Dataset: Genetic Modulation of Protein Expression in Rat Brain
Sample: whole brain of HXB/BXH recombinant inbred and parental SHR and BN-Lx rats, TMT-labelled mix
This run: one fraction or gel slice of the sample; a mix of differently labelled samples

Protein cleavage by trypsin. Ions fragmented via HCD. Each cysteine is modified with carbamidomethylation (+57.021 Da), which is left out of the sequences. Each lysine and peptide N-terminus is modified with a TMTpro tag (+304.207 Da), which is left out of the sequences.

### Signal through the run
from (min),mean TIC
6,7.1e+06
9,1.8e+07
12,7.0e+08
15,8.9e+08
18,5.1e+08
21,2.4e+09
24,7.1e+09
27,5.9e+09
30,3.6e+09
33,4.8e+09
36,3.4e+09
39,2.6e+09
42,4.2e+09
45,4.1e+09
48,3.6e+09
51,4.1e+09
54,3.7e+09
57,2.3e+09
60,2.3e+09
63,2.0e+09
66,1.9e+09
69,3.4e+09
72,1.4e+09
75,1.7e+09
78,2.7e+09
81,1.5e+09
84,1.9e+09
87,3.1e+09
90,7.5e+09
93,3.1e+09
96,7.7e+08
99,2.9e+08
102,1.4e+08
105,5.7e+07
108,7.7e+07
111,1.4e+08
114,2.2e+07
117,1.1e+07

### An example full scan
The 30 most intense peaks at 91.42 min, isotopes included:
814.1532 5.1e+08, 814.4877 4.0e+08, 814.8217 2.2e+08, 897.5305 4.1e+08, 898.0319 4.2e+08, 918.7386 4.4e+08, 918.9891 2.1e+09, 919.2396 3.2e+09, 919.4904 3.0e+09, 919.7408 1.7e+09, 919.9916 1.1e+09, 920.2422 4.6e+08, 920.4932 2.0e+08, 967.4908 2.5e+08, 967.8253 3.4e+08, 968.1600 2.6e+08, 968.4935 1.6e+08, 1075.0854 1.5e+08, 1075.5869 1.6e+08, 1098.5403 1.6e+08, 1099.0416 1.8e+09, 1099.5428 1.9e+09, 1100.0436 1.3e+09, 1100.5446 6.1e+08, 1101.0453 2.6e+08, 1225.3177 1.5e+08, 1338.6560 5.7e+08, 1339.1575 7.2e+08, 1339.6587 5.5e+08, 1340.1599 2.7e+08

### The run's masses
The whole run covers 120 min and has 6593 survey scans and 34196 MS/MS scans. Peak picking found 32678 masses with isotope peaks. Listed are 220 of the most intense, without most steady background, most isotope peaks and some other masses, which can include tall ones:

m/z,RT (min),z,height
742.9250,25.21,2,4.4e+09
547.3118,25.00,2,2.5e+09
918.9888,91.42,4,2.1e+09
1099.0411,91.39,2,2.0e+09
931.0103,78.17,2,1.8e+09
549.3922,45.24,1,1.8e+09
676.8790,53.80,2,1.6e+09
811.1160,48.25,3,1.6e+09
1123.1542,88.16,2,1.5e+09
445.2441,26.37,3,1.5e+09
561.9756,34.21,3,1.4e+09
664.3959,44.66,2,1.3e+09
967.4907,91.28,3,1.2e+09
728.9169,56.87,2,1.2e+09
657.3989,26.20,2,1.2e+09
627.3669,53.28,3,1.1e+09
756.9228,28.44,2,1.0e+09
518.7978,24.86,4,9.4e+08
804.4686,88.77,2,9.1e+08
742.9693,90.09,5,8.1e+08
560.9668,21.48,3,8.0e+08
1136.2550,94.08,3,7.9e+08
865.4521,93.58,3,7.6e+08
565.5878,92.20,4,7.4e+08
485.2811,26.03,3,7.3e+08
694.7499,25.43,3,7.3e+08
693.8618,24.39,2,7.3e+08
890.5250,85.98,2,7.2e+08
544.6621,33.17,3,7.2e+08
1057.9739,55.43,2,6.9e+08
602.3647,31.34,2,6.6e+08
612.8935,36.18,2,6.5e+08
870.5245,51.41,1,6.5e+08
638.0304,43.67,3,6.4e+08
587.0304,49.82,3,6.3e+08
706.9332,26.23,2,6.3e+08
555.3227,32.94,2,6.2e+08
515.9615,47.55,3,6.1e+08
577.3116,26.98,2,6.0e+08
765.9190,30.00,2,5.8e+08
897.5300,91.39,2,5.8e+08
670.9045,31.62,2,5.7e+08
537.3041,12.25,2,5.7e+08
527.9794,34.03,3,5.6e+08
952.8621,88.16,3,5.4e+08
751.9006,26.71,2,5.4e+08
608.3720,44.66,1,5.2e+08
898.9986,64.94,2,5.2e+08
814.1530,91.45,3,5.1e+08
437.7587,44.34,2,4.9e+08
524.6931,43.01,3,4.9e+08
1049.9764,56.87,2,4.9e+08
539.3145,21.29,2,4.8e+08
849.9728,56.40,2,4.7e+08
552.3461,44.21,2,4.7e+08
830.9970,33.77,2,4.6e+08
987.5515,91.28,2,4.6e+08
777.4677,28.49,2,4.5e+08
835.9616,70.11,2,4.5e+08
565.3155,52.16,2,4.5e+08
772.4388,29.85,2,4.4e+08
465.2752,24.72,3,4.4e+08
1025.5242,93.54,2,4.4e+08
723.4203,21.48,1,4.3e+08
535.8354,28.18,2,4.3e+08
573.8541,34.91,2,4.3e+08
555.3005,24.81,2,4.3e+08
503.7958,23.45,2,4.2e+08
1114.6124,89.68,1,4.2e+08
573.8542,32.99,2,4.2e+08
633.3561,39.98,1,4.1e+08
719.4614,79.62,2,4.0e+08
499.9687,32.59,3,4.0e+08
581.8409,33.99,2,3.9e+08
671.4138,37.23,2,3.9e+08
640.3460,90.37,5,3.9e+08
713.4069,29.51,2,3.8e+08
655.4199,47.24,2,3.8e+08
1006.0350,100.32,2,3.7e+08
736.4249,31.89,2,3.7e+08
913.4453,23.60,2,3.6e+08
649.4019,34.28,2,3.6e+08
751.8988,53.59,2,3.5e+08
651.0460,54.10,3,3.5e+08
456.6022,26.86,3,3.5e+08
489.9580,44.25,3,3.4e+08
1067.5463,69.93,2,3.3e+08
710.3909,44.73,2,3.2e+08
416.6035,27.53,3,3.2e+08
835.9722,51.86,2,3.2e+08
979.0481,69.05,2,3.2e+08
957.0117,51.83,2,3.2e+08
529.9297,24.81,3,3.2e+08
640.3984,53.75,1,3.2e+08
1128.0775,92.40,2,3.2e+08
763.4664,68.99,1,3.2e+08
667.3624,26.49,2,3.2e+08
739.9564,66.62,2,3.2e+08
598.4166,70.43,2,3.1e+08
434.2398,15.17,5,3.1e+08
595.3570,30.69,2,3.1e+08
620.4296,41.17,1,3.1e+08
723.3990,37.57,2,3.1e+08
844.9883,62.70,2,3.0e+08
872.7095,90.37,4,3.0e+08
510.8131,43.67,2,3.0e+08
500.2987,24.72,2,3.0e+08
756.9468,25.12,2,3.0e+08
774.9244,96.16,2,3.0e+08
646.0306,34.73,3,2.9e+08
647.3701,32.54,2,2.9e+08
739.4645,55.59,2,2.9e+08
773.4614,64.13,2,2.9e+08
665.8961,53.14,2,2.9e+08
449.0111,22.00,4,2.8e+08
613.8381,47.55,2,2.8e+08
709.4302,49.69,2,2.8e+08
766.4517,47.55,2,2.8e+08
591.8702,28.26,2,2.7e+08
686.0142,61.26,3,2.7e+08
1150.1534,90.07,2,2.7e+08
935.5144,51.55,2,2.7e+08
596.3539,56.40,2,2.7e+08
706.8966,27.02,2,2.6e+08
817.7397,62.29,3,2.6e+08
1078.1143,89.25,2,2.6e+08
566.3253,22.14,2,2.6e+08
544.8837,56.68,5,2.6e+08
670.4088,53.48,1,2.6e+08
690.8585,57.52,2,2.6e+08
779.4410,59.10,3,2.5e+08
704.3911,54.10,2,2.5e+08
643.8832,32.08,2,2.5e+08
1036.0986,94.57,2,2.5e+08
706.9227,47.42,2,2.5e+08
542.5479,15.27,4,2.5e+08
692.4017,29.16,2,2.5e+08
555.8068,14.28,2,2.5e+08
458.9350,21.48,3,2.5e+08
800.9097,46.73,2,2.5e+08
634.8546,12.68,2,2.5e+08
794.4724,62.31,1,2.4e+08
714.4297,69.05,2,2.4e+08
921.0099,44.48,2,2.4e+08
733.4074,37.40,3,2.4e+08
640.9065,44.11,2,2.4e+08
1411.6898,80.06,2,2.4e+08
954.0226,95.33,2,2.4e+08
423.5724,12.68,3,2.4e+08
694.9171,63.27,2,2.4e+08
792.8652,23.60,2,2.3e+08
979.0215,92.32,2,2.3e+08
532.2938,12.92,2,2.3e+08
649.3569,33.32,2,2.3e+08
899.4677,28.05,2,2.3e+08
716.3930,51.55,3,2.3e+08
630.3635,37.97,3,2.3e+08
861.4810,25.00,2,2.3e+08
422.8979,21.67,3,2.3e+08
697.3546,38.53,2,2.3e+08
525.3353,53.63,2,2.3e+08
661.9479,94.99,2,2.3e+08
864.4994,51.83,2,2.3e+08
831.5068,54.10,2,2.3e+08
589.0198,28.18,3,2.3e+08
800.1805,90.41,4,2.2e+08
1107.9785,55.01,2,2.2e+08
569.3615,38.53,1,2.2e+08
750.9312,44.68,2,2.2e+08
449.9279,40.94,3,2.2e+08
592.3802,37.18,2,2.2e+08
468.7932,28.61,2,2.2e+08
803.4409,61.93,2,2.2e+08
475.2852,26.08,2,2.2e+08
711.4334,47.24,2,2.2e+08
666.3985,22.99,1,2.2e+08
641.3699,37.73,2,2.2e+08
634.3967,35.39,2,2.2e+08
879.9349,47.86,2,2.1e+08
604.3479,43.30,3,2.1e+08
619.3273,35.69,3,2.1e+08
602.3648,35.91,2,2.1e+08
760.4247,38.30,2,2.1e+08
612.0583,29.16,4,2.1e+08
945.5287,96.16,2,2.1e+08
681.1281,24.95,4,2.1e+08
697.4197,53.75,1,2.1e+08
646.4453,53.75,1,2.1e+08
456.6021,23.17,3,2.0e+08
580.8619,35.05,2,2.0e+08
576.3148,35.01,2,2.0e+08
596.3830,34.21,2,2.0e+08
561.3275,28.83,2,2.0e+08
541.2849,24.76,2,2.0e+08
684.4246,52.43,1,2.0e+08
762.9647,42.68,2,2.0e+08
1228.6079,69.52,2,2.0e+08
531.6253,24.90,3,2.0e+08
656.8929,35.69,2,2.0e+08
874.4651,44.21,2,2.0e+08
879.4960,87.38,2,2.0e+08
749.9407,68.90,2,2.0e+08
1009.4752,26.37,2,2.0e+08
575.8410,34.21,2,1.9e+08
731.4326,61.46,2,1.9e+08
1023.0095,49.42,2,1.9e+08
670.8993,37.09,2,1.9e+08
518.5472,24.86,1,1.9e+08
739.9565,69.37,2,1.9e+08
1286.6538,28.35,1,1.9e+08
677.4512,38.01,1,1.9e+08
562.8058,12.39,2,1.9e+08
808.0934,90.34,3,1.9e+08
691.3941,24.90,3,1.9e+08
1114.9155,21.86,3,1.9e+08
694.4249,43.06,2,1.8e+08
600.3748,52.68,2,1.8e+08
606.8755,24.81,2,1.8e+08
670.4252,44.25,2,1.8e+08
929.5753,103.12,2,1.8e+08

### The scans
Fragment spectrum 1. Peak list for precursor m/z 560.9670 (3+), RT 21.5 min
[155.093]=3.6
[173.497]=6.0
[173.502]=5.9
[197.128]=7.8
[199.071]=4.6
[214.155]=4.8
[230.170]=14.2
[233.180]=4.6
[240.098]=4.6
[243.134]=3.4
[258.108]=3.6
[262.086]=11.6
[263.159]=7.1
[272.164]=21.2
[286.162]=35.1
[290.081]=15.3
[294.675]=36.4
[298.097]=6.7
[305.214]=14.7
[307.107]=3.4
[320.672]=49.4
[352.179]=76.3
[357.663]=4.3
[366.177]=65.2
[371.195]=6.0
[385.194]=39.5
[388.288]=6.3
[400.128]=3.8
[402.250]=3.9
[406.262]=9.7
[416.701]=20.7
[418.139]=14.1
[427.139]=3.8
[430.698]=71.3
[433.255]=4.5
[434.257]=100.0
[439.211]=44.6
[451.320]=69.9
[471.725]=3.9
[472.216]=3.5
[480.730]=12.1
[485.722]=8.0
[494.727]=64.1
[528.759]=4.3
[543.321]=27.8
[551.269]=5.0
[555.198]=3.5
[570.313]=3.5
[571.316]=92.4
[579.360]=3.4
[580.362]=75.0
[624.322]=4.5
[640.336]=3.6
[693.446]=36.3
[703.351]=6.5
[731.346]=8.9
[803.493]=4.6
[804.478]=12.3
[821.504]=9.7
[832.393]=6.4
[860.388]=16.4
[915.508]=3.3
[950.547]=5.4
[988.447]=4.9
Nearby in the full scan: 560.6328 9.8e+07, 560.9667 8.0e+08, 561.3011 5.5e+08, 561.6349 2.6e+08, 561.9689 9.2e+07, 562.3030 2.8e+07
Putative IDs:
  EHCEQLEK 0.99
Protein: Cytochrome b-c1 complex subunit 6, mitochondrial (Uqcrh, Q5M9I5)
Identified fragments: 240.10 EQ-H2O internal, 243.13 LE internal, 258.11 EQ internal, 262.09 CE-CO internal, 286.16 b2²⁺, 290.08 CE internal, 298.10 HC internal, 305.21 whole tag, 366.18 b3²⁺, 371.20 EQL internal, 400.13 CEQ-H2O internal, 402.25 y4-H2O²⁺, 406.26 a1, 418.14 CEQ internal, 427.14 HCE internal, 430.70 b4²⁺, 434.26 b1, 451.32 y1, 485.72 b5-H2O²⁺, 494.73 b5²⁺, 543.32 a2, 551.27 b6²⁺, 555.20 HCEQ internal, 571.32 b2, 580.36 y2, 624.32 y7²⁺, 693.45 y3, 703.35 a3, 731.35 b3, 803.49 y4-H2O, 804.48 y4-NH3, 821.50 y4, 832.39 a4, 860.39 b4, 950.55 y5, 988.45 b5

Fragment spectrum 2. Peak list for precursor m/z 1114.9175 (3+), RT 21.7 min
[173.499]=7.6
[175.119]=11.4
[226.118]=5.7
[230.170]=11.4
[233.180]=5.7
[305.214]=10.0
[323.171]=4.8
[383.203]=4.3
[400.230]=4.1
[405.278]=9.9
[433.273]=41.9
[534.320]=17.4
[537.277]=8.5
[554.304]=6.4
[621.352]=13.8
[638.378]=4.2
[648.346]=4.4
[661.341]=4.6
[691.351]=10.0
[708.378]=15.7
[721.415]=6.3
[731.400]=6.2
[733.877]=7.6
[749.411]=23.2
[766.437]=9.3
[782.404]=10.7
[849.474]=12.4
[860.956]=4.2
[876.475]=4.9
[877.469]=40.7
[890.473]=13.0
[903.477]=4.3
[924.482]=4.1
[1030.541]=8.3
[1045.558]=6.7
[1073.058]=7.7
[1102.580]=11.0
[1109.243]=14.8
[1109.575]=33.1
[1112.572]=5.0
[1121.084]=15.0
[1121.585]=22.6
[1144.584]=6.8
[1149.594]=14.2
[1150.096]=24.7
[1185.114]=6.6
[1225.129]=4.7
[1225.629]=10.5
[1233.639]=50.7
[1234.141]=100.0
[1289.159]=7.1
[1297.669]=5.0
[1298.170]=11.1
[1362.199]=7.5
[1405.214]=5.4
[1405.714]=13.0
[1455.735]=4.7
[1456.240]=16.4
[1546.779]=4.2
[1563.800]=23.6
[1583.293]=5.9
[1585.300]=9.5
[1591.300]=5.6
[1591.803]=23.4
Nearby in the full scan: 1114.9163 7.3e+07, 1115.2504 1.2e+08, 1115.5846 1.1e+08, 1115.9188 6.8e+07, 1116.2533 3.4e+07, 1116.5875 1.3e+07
Putative IDs:
  QTSQQPAGPPAQQRPPPQGGPPQPGPGPQR 0.99
Protein: Synapsin-1 (Syn1, P09951)
Identified fragments: 175.12 y1, 226.12 QP internal, 305.21 whole tag, 323.17 PPQ internal, 383.20 y3-NH3, 400.23 y3, 405.28 a1, 433.27 b1, 534.32 b2, 537.28 y5-NH3, 554.30 y5, 621.35 b3, 691.35 y7-NH3, 708.38 y7, 721.42 a4, 731.40 b4-H2O, 733.88 y15²⁺, 749.41 b4, 782.40 y16²⁺, 849.47 a5, 877.47 b5, 890.47 b14²⁺, 924.48 y18²⁺, 1030.54 y10, 1045.56 b7, 1102.58 b8, 1109.24 p-NH3³⁺, 1109.58 p-NH3³⁺ iso1, 1112.57 y22-NH3²⁺, 1121.08 y22²⁺, 1121.59 y22²⁺ iso1, 1144.58 y12, 1149.59 y23²⁺, 1150.10 y23²⁺ iso1, 1185.11 y24²⁺, 1225.13 y25-NH3²⁺, 1225.63 y25-NH3²⁺ iso1, 1233.64 y25²⁺, 1234.14 y25²⁺ iso1, 1289.16 y26-NH3²⁺, 1297.67 y26²⁺, 1298.17 y26²⁺ iso1, 1405.21 y28²⁺, 1405.71 y28²⁺ iso1, 1455.74 y29²⁺, 1546.78 y16-NH3, 1563.80 y16

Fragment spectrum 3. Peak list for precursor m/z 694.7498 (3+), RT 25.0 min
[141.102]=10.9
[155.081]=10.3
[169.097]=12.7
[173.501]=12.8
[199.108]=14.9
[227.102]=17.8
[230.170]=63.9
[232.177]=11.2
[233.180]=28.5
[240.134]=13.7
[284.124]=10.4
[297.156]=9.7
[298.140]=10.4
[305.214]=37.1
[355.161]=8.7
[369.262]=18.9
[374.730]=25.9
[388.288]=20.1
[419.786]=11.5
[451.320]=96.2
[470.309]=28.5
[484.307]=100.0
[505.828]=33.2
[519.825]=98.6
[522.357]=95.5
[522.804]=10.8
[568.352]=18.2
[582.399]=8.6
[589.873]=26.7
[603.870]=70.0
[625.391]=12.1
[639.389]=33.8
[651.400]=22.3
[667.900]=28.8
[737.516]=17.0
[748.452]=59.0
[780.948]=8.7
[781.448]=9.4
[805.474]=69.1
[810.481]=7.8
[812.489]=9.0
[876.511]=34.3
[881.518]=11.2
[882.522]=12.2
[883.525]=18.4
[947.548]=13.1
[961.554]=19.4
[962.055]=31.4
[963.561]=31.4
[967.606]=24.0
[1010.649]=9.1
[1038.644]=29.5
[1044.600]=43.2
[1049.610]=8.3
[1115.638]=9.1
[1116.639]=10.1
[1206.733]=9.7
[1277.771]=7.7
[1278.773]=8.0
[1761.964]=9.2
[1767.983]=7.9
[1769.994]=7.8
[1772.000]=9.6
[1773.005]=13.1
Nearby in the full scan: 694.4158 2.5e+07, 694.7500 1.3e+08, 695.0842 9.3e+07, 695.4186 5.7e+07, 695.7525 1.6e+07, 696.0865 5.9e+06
Putative IDs:
  KTEAPAAGPEAK 0.99
Protein: Brain acid soluble protein 1 (Basp1, Q05175)
Identified fragments: 141.10 AP-CO internal, 155.08 GP internal, 169.10 AP internal, 199.11 PE-CO internal, 227.10 PE internal, 240.13 APA internal, 284.12 GPE internal, 297.16 PAAG internal, 298.14 EAP internal, 305.21 whole tag, 355.16 AGPE internal, 369.26 b1²⁺, 374.73 y4²⁺, 419.79 b2²⁺, 451.32 y1, 484.31 b3²⁺, 519.83 b4²⁺, 522.36 y2, 522.80 y8²⁺, 568.35 b5²⁺, 603.87 b6²⁺, 639.39 b7²⁺, 651.40 y3, 667.90 b8²⁺, 737.52 b1, 748.45 y4, 780.95 b10²⁺, 781.45 b10²⁺ iso1, 805.47 y5, 876.51 y6, 947.55 y7, 967.61 b3, 1010.65 a4, 1038.64 b4, 1044.60 y8, 1115.64 y9, 1116.64 y9 iso1, 1206.73 b6, 1277.77 b7, 1278.77 b7 iso1

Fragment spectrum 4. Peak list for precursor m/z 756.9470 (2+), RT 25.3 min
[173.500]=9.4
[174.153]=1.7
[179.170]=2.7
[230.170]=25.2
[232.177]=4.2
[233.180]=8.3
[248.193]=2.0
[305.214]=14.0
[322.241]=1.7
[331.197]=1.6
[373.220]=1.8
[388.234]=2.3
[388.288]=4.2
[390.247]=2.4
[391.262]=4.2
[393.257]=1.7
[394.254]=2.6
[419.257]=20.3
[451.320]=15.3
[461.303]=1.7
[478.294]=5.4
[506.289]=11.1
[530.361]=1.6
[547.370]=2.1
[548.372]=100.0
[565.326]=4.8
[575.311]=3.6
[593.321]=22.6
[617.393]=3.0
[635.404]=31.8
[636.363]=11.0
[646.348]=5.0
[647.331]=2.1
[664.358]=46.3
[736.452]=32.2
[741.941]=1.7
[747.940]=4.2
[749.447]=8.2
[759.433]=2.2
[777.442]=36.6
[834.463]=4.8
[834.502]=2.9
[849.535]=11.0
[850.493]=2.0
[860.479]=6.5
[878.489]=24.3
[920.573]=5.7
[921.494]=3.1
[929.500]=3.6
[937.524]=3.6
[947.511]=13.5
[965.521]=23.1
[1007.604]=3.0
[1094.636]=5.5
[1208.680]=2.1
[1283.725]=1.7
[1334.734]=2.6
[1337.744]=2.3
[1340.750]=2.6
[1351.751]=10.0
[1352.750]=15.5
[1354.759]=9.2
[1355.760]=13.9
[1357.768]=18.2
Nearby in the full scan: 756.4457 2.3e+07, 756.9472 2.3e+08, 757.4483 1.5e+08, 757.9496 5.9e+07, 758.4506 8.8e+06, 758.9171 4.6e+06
Putative IDs:
  NSSAITSPK 0.99
Protein: Calcium/calmodulin-dependent protein kinase type II subunit beta (Camk2b, P08413)
Identified fragments: 305.21 whole tag, 391.26 a1, 419.26 b1, 451.32 y1, 478.29 a2, 506.29 b2, 530.36 y2-H2O, 548.37 y2, 565.33 a3, 575.31 b3-H2O, 593.32 b3, 617.39 y3-H2O, 635.40 y3, 636.36 a4, 646.35 b4-H2O, 647.33 b4-NH3, 664.36 b4, 736.45 y4, 747.94 p-H2O²⁺, 749.45 a5, 759.43 b5-H2O, 777.44 b5, 849.54 y5, 850.49 a6, 860.48 b6-H2O, 878.49 b6, 920.57 y6, 937.52 a7, 947.51 b7-H2O, 965.52 b7, 1007.60 y7, 1094.64 y8

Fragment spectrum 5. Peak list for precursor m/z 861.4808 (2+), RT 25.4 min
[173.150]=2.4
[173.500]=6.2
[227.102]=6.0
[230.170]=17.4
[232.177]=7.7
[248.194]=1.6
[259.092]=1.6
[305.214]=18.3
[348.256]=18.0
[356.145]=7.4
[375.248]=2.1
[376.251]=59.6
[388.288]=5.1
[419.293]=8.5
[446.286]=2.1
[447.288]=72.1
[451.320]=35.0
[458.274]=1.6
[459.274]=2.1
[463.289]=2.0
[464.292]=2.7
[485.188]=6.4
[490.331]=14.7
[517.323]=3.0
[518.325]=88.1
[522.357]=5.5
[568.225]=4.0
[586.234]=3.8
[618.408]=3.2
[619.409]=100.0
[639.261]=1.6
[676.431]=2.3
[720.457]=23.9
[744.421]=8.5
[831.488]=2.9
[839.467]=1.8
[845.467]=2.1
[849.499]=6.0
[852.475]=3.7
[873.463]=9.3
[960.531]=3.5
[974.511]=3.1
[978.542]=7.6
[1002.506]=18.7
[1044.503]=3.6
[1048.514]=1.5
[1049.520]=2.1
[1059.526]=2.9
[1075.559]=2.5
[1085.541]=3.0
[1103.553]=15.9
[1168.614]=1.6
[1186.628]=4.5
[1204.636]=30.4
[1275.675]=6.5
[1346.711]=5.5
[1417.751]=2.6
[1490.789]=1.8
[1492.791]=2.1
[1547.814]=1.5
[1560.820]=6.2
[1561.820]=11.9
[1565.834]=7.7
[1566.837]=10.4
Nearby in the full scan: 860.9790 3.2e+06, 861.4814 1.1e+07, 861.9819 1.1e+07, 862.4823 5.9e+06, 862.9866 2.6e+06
Putative IDs:
  AAAPEEETPAK 0.99
Protein: Neurofilament heavy polypeptide (Nefh, P16884)
Identified fragments: 227.10 PE internal, 259.09 EE internal, 305.21 whole tag, 348.26 a1, 356.15 PEE internal, 376.25 b1, 419.29 a2, 447.29 b2, 451.32 y1, 485.19 PEEE internal, 490.33 a3, 518.33 b3, 522.36 y2, 586.23 PEEET internal, 619.41 y3, 720.46 y4, 744.42 b5, 831.49 y5-H2O, 845.47 a6, 849.50 y5, 852.48 p-H2O²⁺, 873.46 b6, 960.53 y6-H2O, 974.51 a7, 978.54 y6, 1002.51 b7, 1075.56 a8, 1085.54 b8-H2O, 1103.55 b8, 1186.63 y8-H2O, 1204.64 y8, 1275.68 y9, 1346.71 y10

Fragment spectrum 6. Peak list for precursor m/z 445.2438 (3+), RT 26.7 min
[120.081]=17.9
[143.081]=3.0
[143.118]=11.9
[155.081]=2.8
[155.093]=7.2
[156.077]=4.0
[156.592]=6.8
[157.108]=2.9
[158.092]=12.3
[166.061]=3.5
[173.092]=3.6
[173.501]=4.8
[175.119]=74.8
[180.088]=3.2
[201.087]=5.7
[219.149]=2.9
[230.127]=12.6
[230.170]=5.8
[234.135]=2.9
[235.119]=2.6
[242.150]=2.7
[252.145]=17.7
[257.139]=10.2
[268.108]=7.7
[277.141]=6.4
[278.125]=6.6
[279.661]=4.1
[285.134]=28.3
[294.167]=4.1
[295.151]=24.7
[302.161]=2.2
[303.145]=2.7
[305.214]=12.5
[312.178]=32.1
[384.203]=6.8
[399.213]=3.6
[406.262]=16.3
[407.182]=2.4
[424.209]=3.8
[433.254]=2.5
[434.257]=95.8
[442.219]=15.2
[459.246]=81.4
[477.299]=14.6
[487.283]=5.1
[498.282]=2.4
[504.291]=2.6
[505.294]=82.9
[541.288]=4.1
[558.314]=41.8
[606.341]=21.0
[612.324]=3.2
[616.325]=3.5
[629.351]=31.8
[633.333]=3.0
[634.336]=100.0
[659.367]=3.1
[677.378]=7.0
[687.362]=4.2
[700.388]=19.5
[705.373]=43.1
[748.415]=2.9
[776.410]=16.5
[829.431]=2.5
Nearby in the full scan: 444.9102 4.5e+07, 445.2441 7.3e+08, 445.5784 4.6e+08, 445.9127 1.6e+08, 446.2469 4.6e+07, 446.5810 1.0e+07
Putative IDs:
  EAEAAVFHR 0.99
Protein: Pyruvate kinase PKM (Pkm, P11980)
Identified fragments: 120.08 immonium F, 143.08 AA internal, 156.59 y2²⁺, 157.11 y1-H2O, 158.09 y1-NH3, 173.09 AE-CO internal, 175.12 y1, 201.09 AE internal, 230.13 y3²⁺, 234.14 y6³⁺, 242.15 AAV internal, 257.14 FH-CO internal, 279.66 y4²⁺, 285.13 FH internal, 294.17 y2-H2O, 295.15 y2-NH3, 305.21 whole tag, 312.18 y2, 384.20 VFH internal, 406.26 a1, 434.26 b1, 442.22 y3-NH3, 459.25 y3, 477.30 a2, 487.28 b2-H2O, 505.29 b2, 541.29 y4-NH3, 558.31 y4, 606.34 a3, 612.32 y5-NH3, 616.33 b3-H2O, 629.35 y5, 634.34 b3, 677.38 a4, 687.36 b4-H2O, 700.39 y6, 705.37 b4, 748.42 a5, 776.41 b5, 829.43 y7

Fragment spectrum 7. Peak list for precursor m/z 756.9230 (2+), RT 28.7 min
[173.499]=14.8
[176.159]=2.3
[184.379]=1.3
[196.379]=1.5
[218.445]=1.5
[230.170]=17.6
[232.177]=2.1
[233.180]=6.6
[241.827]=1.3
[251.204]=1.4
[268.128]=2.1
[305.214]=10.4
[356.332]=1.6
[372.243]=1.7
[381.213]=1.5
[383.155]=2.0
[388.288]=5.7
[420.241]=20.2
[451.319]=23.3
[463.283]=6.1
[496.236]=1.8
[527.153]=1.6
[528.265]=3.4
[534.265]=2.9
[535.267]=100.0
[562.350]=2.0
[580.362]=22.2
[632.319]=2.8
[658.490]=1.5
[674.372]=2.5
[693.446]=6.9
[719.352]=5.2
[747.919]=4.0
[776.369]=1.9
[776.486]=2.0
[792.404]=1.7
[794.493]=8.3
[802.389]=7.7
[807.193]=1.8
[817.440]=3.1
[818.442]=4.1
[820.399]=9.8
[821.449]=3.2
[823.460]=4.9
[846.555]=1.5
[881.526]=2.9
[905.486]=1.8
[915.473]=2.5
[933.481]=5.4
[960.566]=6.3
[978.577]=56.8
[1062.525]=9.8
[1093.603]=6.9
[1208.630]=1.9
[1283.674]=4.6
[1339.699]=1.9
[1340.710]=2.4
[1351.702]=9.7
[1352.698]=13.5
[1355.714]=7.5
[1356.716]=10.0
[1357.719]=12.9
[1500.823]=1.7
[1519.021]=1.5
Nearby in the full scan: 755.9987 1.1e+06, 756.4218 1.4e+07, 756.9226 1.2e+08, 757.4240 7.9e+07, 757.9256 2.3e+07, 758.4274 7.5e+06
Putative IDs:
  DDPSTIEK 0.99
Protein: Cell division control protein 42 homolog (Cdc42, Q8CFN2)
Identified fragments: 305.21 whole tag, 420.24 b1, 451.32 y1, 528.27 PSTIE internal, 535.27 b2, 562.35 y2-H2O, 580.36 y2, 632.32 b3, 693.45 y3, 719.35 b4, 747.92 p-H2O²⁺, 776.49 y4-H2O, 792.40 a5, 794.49 y4, 802.39 b5-H2O, 820.40 b5, 881.53 y5, 905.49 a6, 915.47 b6-H2O, 933.48 b6, 960.57 y6-H2O, 978.58 y6, 1062.53 b7, 1093.60 y7

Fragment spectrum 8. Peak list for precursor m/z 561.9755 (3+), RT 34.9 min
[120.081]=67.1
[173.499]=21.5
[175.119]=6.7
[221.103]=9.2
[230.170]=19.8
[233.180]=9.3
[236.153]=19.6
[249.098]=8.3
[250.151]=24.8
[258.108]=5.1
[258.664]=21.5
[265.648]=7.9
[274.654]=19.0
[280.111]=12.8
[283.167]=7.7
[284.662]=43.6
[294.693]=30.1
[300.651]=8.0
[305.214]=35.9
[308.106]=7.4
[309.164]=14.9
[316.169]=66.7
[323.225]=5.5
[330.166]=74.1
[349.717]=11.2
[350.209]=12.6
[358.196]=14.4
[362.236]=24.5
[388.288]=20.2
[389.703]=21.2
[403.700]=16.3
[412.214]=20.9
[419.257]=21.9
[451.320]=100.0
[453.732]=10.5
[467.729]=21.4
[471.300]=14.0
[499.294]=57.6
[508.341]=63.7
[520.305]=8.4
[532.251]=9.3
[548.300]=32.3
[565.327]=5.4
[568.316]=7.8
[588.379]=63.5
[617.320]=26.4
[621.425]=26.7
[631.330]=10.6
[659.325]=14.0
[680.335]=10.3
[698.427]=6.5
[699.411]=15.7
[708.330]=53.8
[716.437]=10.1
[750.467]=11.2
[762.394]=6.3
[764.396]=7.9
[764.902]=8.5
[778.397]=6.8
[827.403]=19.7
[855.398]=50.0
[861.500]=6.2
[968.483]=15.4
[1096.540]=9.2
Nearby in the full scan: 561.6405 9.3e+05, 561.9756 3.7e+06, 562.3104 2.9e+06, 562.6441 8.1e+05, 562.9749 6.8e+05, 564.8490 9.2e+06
Putative IDs:
  GHCFQELGK 0.99
Protein: Cytochrome P450 4X1 (Cyp4x1, Q8K4D6)
Identified fragments: 120.08 immonium F, 250.15 b2²⁺, 305.21 whole tag, 330.17 b3²⁺, 362.24 b1, 403.70 b4²⁺, 451.32 y1, 467.73 b5²⁺, 471.30 a2, 499.29 b2, 508.34 y2, 532.25 b6²⁺, 621.43 y3, 631.33 a3, 659.33 b3, 750.47 y4, 861.50 y5-NH3

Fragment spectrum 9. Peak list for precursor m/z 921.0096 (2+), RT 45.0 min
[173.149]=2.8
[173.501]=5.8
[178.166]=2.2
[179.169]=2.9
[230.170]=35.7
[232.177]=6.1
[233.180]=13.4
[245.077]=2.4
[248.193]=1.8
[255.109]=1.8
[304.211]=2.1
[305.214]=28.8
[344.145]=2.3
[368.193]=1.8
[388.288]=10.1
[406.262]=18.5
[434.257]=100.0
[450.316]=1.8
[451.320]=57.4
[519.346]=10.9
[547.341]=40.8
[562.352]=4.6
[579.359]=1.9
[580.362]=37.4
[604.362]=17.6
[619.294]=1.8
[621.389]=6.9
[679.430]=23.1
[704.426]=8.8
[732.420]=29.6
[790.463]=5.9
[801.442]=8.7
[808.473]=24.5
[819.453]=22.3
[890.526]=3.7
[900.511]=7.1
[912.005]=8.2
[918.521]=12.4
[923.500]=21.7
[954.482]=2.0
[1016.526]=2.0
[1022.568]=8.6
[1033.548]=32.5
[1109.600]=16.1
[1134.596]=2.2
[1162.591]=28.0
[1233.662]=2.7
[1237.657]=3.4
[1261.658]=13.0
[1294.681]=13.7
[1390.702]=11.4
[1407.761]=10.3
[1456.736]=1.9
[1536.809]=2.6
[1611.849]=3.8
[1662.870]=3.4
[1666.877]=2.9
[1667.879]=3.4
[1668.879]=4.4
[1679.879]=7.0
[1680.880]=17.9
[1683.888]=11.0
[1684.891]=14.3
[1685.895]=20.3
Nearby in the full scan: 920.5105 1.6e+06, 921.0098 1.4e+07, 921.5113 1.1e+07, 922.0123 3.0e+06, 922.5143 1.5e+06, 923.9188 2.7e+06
Putative IDs:
  EIGQSVDEVEK 0.99
Protein: Spectrin beta chain (Sptbn1, A6JQC5)
Identified fragments: 245.08 DE internal, 305.21 whole tag, 344.15 VDE internal, 406.26 a1, 434.26 b1, 451.32 y1, 519.35 a2, 547.34 b2, 562.35 y2-H2O, 580.36 y2, 604.36 b3, 679.43 y3, 704.43 a4, 732.42 b4, 790.46 y4-H2O, 801.44 b5-H2O, 808.47 y4, 819.45 b5, 890.53 a6, 900.51 b6-H2O, 912.01 p-H2O²⁺, 918.52 b6, 923.50 y5, 1016.53 b7-NH3, 1022.57 y6, 1033.55 b7, 1109.60 y7, 1134.60 a8, 1162.59 b8, 1233.66 a9, 1237.66 y8, 1261.66 b9, 1294.68 y9, 1390.70 b10, 1407.76 y10

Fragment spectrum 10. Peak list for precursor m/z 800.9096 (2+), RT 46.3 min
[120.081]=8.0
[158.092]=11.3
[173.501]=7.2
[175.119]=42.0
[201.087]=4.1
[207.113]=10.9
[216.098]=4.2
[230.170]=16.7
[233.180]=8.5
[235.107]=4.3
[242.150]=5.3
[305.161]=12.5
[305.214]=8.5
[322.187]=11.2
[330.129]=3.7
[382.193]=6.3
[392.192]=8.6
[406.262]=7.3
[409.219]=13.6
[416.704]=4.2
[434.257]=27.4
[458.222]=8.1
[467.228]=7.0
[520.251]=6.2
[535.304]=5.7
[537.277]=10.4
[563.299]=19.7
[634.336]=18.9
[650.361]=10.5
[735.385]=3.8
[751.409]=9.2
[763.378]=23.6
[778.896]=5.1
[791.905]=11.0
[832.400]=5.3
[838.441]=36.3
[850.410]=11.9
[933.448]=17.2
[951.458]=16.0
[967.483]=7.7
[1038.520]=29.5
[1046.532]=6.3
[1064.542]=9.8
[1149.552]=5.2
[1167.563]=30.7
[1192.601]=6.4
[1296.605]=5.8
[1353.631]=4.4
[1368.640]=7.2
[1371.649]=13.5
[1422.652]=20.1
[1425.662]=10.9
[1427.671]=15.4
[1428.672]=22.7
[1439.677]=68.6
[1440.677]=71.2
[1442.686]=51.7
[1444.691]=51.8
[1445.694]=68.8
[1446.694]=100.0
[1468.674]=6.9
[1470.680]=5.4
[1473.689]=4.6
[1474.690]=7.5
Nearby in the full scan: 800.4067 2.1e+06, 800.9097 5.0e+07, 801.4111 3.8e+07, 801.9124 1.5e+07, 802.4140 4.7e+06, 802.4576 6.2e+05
Putative IDs:
  EEAESTLQSFR 0.99
Protein: Vimentin (Vim, P31000)
Identified fragments: 120.08 immonium F, 158.09 y1-NH3, 175.12 y1, 201.09 EA internal, 207.11 SF-CO internal, 216.10 QS internal, 235.11 SF internal, 242.15 LQ internal, 305.16 y2-NH3, 305.21 whole tag, 322.19 y2, 330.13 EAE internal, 392.19 y3-NH3, 406.26 a1, 409.22 y3, 434.26 b1, 520.25 y4-NH3, 535.30 a2, 537.28 y4, 563.30 b2, 634.34 b3, 650.36 y5, 735.39 a4, 751.41 y6, 763.38 b4, 791.91 p-H2O²⁺, 832.40 b5-H2O, 838.44 y7, 850.41 b5, 933.45 b6-H2O, 951.46 b6, 967.48 y8, 1038.52 y9, 1046.53 b7-H2O, 1064.54 b7, 1149.55 y10-H2O, 1167.56 y10, 1192.60 b8

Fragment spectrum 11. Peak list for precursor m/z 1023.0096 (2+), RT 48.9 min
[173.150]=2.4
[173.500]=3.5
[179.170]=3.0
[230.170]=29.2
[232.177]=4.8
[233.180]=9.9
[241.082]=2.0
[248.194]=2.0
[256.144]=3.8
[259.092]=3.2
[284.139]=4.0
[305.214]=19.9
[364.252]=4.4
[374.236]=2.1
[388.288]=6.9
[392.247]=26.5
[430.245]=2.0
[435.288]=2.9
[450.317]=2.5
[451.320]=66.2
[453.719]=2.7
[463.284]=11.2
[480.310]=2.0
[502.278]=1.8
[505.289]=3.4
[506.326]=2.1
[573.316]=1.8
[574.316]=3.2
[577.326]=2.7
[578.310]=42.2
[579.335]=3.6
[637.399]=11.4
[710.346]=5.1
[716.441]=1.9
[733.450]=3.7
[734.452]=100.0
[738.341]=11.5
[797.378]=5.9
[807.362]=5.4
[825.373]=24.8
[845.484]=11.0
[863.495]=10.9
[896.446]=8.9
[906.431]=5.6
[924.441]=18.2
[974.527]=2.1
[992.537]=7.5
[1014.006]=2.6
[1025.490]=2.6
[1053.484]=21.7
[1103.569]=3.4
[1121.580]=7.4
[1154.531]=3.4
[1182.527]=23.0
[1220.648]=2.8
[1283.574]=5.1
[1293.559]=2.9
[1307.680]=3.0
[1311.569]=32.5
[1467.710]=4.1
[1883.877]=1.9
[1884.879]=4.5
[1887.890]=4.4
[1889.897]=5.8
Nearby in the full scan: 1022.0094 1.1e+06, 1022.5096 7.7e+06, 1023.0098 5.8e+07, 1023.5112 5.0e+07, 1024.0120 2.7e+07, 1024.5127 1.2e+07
Putative IDs:
  SADCSVEEEPWK 0.99
Protein: Excitatory amino acid transporter 2 (Slc1a2, P31596)
Identified fragments: 241.08 EE-H2O internal, 256.14 PW-CO internal, 259.09 EE internal, 284.14 PW internal, 305.21 whole tag, 364.25 a1, 392.25 b1, 435.29 a2, 451.32 y1, 463.28 b2, 578.31 b3, 637.40 y2, 710.35 a4, 716.44 y3-H2O, 734.45 y3, 738.34 b4, 797.38 a5, 807.36 b5-H2O, 825.37 b5, 845.48 y4-H2O, 863.50 y4, 896.45 a6, 906.43 b6-H2O, 924.44 b6, 974.53 y5-H2O, 992.54 y5, 1014.01 p-H2O²⁺, 1025.49 a7, 1053.48 b7, 1103.57 y6-H2O, 1121.58 y6, 1154.53 a8, 1182.53 b8, 1220.65 y7, 1283.57 a9, 1293.56 b9-H2O, 1307.68 y8, 1311.57 b9, 1467.71 y9

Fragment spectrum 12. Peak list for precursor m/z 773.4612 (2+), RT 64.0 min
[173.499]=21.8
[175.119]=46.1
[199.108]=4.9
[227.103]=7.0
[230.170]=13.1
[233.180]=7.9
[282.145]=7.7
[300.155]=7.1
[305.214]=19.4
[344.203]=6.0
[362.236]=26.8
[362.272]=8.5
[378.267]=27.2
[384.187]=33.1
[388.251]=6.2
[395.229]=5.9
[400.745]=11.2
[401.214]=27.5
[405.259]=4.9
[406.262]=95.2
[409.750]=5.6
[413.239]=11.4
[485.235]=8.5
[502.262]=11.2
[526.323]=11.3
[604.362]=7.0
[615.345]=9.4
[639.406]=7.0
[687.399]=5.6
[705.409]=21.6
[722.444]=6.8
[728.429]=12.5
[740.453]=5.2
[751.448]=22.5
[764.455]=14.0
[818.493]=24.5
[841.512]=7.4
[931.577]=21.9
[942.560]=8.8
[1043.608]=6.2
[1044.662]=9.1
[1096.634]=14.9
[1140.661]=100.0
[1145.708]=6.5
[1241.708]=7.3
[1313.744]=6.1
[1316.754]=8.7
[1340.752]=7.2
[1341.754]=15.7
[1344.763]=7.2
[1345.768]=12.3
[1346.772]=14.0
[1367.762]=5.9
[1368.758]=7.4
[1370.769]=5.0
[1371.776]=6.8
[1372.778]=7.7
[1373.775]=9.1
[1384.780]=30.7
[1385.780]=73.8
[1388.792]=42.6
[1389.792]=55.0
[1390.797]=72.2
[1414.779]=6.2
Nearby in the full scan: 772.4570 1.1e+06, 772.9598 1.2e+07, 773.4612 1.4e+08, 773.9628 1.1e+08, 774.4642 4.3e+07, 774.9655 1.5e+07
Putative IDs:
  TPTTILLTPER 0.99
Protein: Heat shock 70 kDa protein 12A (Hspa12a, A0A8I6A691)
Identified fragments: 175.12 y1, 199.11 PT internal, 227.10 PE internal, 282.15 PTT-H2O internal, 300.16 PTT internal, 305.21 whole tag, 378.27 a1, 384.19 y3-NH3, 401.21 y3, 406.26 b1, 413.24 PTTI internal, 485.24 y4-NH3, 502.26 y4, 526.32 PTTIL internal, 604.36 b3, 615.35 y5, 639.41 PTTILL internal, 687.40 b4-H2O, 705.41 b4, 728.43 y6, 764.46 p-H2O²⁺, 818.49 b5, 841.51 y7, 931.58 b6, 942.56 y8, 1043.61 y9, 1044.66 b7, 1140.66 y10, 1145.71 b8

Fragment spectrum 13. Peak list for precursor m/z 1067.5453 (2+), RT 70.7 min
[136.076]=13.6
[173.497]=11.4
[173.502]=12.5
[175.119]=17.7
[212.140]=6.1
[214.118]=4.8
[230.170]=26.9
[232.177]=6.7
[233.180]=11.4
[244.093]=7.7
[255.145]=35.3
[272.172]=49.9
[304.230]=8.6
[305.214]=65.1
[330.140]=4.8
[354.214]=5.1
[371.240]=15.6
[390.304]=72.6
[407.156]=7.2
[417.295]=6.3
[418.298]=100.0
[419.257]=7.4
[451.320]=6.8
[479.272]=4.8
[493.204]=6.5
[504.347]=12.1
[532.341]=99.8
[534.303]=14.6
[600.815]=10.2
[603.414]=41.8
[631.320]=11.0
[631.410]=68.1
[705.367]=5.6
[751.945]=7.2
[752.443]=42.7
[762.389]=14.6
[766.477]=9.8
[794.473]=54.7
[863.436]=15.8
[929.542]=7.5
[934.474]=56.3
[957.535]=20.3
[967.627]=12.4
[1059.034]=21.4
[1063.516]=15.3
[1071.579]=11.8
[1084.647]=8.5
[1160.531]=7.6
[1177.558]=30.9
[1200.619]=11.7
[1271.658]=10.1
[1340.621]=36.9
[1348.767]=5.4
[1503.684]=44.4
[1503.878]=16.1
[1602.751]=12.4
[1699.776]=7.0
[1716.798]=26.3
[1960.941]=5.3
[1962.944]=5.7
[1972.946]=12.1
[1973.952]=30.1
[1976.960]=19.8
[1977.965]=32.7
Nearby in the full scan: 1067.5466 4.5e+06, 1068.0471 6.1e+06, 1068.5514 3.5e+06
Putative IDs:
  INVYYNEATGGNYVPR 0.99
Protein: a variant or close relative of Tubulin beta-2A chain (Tubb2a, P85108)
Identified fragments: 136.08 immonium Y, 175.12 y1, 214.12 NV internal, 244.09 NE internal, 255.15 y2-NH3, 272.17 y2, 305.21 whole tag, 330.14 TGGN internal, 354.21 y3-NH3, 371.24 y3, 390.30 a1, 407.16 YNE internal, 418.30 b1, 504.35 a2, 532.34 b2, 534.30 y4, 603.41 a3, 631.32 y5-NH3, 631.41 b3, 705.37 y6, 762.39 y7, 766.48 a4, 794.47 b4, 863.44 y8, 929.54 a5, 934.47 y9, 957.54 b5, 1059.03 p-NH3²⁺, 1063.52 y10, 1071.58 b6, 1160.53 y11-NH3, 1177.56 y11, 1200.62 b7, 1271.66 b8, 1340.62 y12, 1503.68 y13, 1602.75 y14, 1699.78 y15-NH3, 1716.80 y15

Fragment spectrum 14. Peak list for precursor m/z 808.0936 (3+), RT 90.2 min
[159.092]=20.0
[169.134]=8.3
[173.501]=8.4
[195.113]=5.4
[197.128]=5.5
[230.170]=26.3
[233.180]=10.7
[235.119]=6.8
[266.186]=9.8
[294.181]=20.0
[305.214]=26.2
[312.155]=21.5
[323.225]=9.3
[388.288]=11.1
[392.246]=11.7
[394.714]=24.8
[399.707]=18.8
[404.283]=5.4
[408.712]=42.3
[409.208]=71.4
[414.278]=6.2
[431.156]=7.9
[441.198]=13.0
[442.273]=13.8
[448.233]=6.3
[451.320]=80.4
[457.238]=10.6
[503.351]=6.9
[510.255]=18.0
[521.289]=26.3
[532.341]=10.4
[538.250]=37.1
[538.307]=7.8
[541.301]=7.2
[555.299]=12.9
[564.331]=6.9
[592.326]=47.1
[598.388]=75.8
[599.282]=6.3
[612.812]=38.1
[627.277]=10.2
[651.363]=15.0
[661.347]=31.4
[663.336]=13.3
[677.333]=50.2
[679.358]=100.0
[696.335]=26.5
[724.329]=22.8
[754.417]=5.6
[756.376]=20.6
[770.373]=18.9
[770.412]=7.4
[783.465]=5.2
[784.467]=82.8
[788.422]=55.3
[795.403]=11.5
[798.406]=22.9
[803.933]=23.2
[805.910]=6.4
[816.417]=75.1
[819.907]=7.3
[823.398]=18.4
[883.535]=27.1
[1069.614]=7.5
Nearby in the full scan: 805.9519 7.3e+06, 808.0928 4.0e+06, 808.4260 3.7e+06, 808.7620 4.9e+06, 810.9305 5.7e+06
Putative IDs:
  SEASHPPVDEWVWFK 0.99
Protein: Basigin (Bsg, P26453)
Identified fragments: 159.09 immonium W, 169.13 PV-CO internal, 195.11 PP internal, 197.13 PV internal, 235.12 HP internal, 294.18 PPV internal, 305.21 whole tag, 312.16 PVD internal, 392.25 b1, 399.71 b5-H2O²⁺, 408.71 b5²⁺, 409.21 PPVD internal, 431.16 DEW internal, 441.20 PVDE internal, 442.27 y4²⁺, 448.23 b6-H2O²⁺, 451.32 y1, 457.24 b6²⁺, 521.29 b2, 538.25 PPVDE internal, 555.30 b8²⁺, 564.33 a3, 592.33 b3, 598.39 y2, 612.81 b9²⁺, 627.28 PVDEW internal, 651.36 a4, 661.35 b4-H2O, 677.33 b10²⁺, 679.36 b4, 724.33 PPVDEW internal, 770.37 b11²⁺, 784.47 y3, 788.42 a5, 798.41 b5-H2O, 803.93 y10²⁺, 816.42 b5, 819.91 b12²⁺, 883.54 y4, 1069.61 y5

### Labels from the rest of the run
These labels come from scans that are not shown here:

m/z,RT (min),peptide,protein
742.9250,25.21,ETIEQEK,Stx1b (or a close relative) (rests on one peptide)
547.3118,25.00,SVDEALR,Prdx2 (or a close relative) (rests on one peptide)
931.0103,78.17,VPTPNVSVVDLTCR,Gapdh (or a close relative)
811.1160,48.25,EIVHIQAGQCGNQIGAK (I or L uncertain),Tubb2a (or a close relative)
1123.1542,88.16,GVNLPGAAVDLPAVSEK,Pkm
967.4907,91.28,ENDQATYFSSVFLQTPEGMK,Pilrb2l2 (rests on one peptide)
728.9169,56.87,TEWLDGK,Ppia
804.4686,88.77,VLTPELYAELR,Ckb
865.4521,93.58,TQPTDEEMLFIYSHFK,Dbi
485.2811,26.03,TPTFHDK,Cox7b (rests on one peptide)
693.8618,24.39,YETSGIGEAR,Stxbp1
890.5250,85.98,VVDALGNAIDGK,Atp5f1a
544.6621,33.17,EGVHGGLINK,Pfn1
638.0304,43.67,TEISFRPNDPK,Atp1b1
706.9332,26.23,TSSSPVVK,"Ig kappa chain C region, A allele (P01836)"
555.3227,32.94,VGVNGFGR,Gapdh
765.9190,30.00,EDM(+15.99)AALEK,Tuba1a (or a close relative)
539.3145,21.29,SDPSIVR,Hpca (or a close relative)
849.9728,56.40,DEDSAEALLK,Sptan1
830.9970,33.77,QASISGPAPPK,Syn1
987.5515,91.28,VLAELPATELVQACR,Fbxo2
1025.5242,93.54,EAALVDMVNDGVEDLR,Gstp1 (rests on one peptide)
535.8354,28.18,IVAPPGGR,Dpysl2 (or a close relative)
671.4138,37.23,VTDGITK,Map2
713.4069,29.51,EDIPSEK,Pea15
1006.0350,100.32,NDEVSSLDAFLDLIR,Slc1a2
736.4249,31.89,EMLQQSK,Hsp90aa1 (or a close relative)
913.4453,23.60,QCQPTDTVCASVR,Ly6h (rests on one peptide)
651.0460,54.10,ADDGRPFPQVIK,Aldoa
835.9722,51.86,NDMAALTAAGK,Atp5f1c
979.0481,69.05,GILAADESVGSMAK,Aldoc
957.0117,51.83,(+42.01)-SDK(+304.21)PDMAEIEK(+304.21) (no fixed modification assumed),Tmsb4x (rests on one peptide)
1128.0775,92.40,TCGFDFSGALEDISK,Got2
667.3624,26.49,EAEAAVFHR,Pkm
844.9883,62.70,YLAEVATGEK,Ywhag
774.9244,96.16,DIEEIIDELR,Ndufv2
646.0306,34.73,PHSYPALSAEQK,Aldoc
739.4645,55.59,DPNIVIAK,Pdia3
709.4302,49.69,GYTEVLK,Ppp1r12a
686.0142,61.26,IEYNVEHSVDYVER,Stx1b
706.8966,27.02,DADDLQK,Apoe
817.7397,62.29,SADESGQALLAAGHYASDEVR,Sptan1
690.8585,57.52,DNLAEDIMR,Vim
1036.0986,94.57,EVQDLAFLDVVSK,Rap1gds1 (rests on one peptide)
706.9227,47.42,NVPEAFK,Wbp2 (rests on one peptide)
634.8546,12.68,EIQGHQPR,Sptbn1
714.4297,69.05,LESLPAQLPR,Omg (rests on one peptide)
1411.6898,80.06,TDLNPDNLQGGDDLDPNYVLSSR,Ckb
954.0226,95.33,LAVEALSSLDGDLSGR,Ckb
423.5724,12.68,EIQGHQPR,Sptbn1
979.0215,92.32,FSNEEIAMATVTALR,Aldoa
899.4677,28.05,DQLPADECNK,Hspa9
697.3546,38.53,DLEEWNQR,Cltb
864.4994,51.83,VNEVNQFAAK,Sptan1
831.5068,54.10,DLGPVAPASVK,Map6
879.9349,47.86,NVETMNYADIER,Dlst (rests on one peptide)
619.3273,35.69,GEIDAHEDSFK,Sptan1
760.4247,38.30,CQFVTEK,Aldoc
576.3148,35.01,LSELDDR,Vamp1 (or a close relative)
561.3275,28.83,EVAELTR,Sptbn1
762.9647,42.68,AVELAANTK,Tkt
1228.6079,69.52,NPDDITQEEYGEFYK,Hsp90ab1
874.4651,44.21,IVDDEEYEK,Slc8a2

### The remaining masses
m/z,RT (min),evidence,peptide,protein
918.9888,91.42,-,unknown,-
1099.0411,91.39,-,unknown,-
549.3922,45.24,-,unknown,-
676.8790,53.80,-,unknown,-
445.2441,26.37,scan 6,EAEAAVFHR,Pkm
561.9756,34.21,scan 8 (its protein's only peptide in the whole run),GHCFQELGK,Cyp4x1 (rests on one peptide)
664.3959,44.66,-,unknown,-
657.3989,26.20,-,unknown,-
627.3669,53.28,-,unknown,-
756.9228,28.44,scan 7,DDPSTIEK,Cdc42
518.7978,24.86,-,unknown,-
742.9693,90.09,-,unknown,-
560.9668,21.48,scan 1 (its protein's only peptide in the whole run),EHCEQLEK,Uqcrh (rests on one peptide)
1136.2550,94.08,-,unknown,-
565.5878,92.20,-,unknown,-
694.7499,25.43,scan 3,KTEAPAAGPEAK,Basp1
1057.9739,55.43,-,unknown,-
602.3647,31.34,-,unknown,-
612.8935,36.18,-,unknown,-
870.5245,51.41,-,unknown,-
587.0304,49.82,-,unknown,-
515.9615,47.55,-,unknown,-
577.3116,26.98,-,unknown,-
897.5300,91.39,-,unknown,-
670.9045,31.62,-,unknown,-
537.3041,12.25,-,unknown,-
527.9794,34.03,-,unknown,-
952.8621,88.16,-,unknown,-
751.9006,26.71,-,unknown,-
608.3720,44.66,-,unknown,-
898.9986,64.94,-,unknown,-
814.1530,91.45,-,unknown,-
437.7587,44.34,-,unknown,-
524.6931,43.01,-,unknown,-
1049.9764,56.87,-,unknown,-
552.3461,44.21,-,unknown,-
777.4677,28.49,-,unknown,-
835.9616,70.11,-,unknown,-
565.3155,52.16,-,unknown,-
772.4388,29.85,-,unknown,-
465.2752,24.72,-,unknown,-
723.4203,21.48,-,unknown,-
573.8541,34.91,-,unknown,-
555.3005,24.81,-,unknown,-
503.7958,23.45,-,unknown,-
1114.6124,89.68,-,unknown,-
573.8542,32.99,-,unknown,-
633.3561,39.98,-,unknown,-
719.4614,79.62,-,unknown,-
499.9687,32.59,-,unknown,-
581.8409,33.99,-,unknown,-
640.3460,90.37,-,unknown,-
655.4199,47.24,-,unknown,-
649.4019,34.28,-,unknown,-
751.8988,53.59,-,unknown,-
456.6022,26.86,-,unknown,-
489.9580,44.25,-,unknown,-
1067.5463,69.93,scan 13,INVYYNEATGGNYVPR,a variant or close relative of Tubb2a
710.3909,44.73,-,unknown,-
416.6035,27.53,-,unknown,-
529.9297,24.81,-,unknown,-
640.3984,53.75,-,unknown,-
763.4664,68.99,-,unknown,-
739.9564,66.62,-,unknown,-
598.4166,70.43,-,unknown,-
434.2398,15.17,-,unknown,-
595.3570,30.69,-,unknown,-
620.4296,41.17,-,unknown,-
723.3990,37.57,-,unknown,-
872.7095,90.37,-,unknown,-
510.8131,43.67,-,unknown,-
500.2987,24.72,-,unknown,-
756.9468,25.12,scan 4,NSSAITSPK,Camk2b
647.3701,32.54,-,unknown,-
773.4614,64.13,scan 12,TPTTILLTPER,Hspa12a
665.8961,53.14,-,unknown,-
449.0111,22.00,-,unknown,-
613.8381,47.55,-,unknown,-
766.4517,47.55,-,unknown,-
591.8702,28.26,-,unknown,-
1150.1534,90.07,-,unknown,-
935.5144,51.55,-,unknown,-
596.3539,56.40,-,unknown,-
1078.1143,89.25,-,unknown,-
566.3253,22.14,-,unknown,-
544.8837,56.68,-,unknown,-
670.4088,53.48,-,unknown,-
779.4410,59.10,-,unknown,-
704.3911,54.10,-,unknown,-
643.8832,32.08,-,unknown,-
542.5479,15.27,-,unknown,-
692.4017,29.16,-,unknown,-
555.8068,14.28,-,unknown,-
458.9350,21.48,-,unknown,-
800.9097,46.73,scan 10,EEAESTLQSFR,Vim
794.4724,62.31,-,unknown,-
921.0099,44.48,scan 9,EIGQSVDEVEK,Sptbn1
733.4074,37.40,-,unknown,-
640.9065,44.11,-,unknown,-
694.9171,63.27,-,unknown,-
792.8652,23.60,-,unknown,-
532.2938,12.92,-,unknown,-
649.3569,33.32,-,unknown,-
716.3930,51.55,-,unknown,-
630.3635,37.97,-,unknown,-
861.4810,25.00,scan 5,AAAPEEETPAK,Nefh
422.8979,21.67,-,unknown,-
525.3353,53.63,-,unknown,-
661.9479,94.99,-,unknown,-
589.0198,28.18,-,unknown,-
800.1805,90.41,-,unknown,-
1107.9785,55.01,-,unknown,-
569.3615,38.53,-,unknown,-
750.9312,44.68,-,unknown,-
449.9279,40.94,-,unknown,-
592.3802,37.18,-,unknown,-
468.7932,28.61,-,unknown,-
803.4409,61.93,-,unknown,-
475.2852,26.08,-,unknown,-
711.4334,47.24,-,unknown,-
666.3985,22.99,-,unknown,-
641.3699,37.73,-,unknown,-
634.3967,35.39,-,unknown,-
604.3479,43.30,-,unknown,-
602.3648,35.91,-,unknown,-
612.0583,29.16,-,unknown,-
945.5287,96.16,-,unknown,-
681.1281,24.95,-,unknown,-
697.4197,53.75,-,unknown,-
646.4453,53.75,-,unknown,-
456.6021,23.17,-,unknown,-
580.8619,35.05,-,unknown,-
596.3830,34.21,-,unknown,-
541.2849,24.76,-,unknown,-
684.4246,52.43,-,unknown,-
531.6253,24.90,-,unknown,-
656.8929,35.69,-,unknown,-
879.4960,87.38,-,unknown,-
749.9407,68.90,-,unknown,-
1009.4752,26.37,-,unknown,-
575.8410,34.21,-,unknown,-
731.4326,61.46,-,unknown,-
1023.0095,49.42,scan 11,SADCSVEEEPWK,Slc1a2
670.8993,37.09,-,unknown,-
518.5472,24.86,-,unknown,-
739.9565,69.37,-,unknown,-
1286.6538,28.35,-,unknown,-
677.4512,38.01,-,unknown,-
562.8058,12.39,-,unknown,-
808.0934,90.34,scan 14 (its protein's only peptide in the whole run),SEASHPPVDEWVWFK,Bsg (rests on one peptide)
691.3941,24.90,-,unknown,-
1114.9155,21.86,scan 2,QTSQQPAGPPAQQRPPPQGGPPQPGPGPQR,Syn1
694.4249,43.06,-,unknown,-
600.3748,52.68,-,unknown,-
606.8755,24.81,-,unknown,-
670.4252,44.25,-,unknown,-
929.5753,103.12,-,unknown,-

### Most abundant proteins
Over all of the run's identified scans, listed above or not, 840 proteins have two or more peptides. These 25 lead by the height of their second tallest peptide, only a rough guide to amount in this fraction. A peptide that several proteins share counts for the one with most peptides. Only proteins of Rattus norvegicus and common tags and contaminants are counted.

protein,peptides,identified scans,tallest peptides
"Pyruvate kinase PKM (Pkm, P11980)",11,38,1.5e+09 1.5e+09 1.0e+09
"Glyceraldehyde-3-phosphate dehydrogenase (Gapdh, P04797)",7,30,1.8e+09 6.2e+08 1.1e+08
"Synapsin-1 (Syn1, P09951)",6,27,7.5e+08 4.6e+08 1.9e+08
"Tubulin beta-2A chain (Tubb2a, P85108) (or a close relative)",8,40,1.6e+09 3.3e+08 2.4e+08
"Fructose-bisphosphate aldolase C (Aldoc, P09117)",5,53,3.2e+08 2.9e+08 2.1e+08
"Spectrin alpha chain, non-erythrocytic 1 (Sptan1, P16086)",15,68,4.7e+08 2.6e+08 2.3e+08
"Actin, cytoplasmic 2 (Actg1, P63259)",9,75,4.5e+09 2.5e+08 5.1e+07
"Vimentin (Vim, P31000)",5,38,2.6e+08 2.5e+08 9.3e+06
"Creatine kinase B-type (Ckb, P07335)",7,43,9.1e+08 2.4e+08 2.4e+08
"Spectrin beta chain (Sptbn1, A6JQC5)",16,38,2.5e+08 2.4e+08 2.0e+08
"Tubulin alpha-1A chain (Tuba1a, P68370) (or a close relative)",8,28,5.8e+08 2.4e+08 4.6e+07
"Fructose-bisphosphate aldolase A (Aldoa, P05065)",5,37,3.5e+08 2.3e+08 4.7e+07
"Excitatory amino acid transporter 2 (Slc1a2, P31596)",4,27,3.7e+08 1.9e+08 9.3e+06
"Heat shock protein HSP 90-alpha (Hsp90aa1, P82995)",8,41,3.7e+08 1.6e+08 5.2e+07
"Neurofilament medium polypeptide (Nefm, P12839)",7,54,1.8e+08 1.5e+08 5.3e+07
"Microtubule-associated protein 2 (Map2, P15146)",13,32,3.9e+08 1.5e+08 6.7e+07
"ATP synthase F(1) complex subunit alpha, mitochondrial (Atp5f1a, P15999)",5,22,7.2e+08 1.5e+08 2.6e+07
"Heat shock 70 kDa protein 12A (Hspa12a, A0A8I6A691)",6,16,2.9e+08 1.5e+08 1.0e+08
"Cell division control protein 42 homolog (Cdc42, Q8CFN2)",5,13,1.0e+09 1.4e+08 9.6e+07
"Neurofilament heavy polypeptide (Nefh, P16884)",2,7,2.3e+08 1.4e+08
"Dihydropyrimidinase-related protein 2 (Dpysl2, P47942)",5,17,4.3e+08 1.2e+08 4.5e+07
"Apolipoprotein E (Apoe, P02650)",3,3,2.6e+08 1.2e+08 2.6e+07
"Microtubule-associated protein 1A (Map1a, P34926)",10,34,1.7e+08 1.1e+08 7.4e+07
"Microtubule-associated protein 1B (Map1b, P15205)",10,26,1.5e+08 1.1e+08 3.5e+07
"Beta-soluble NSF attachment protein (Napb, P85969)",2,11,1.4e+08 1.1e+08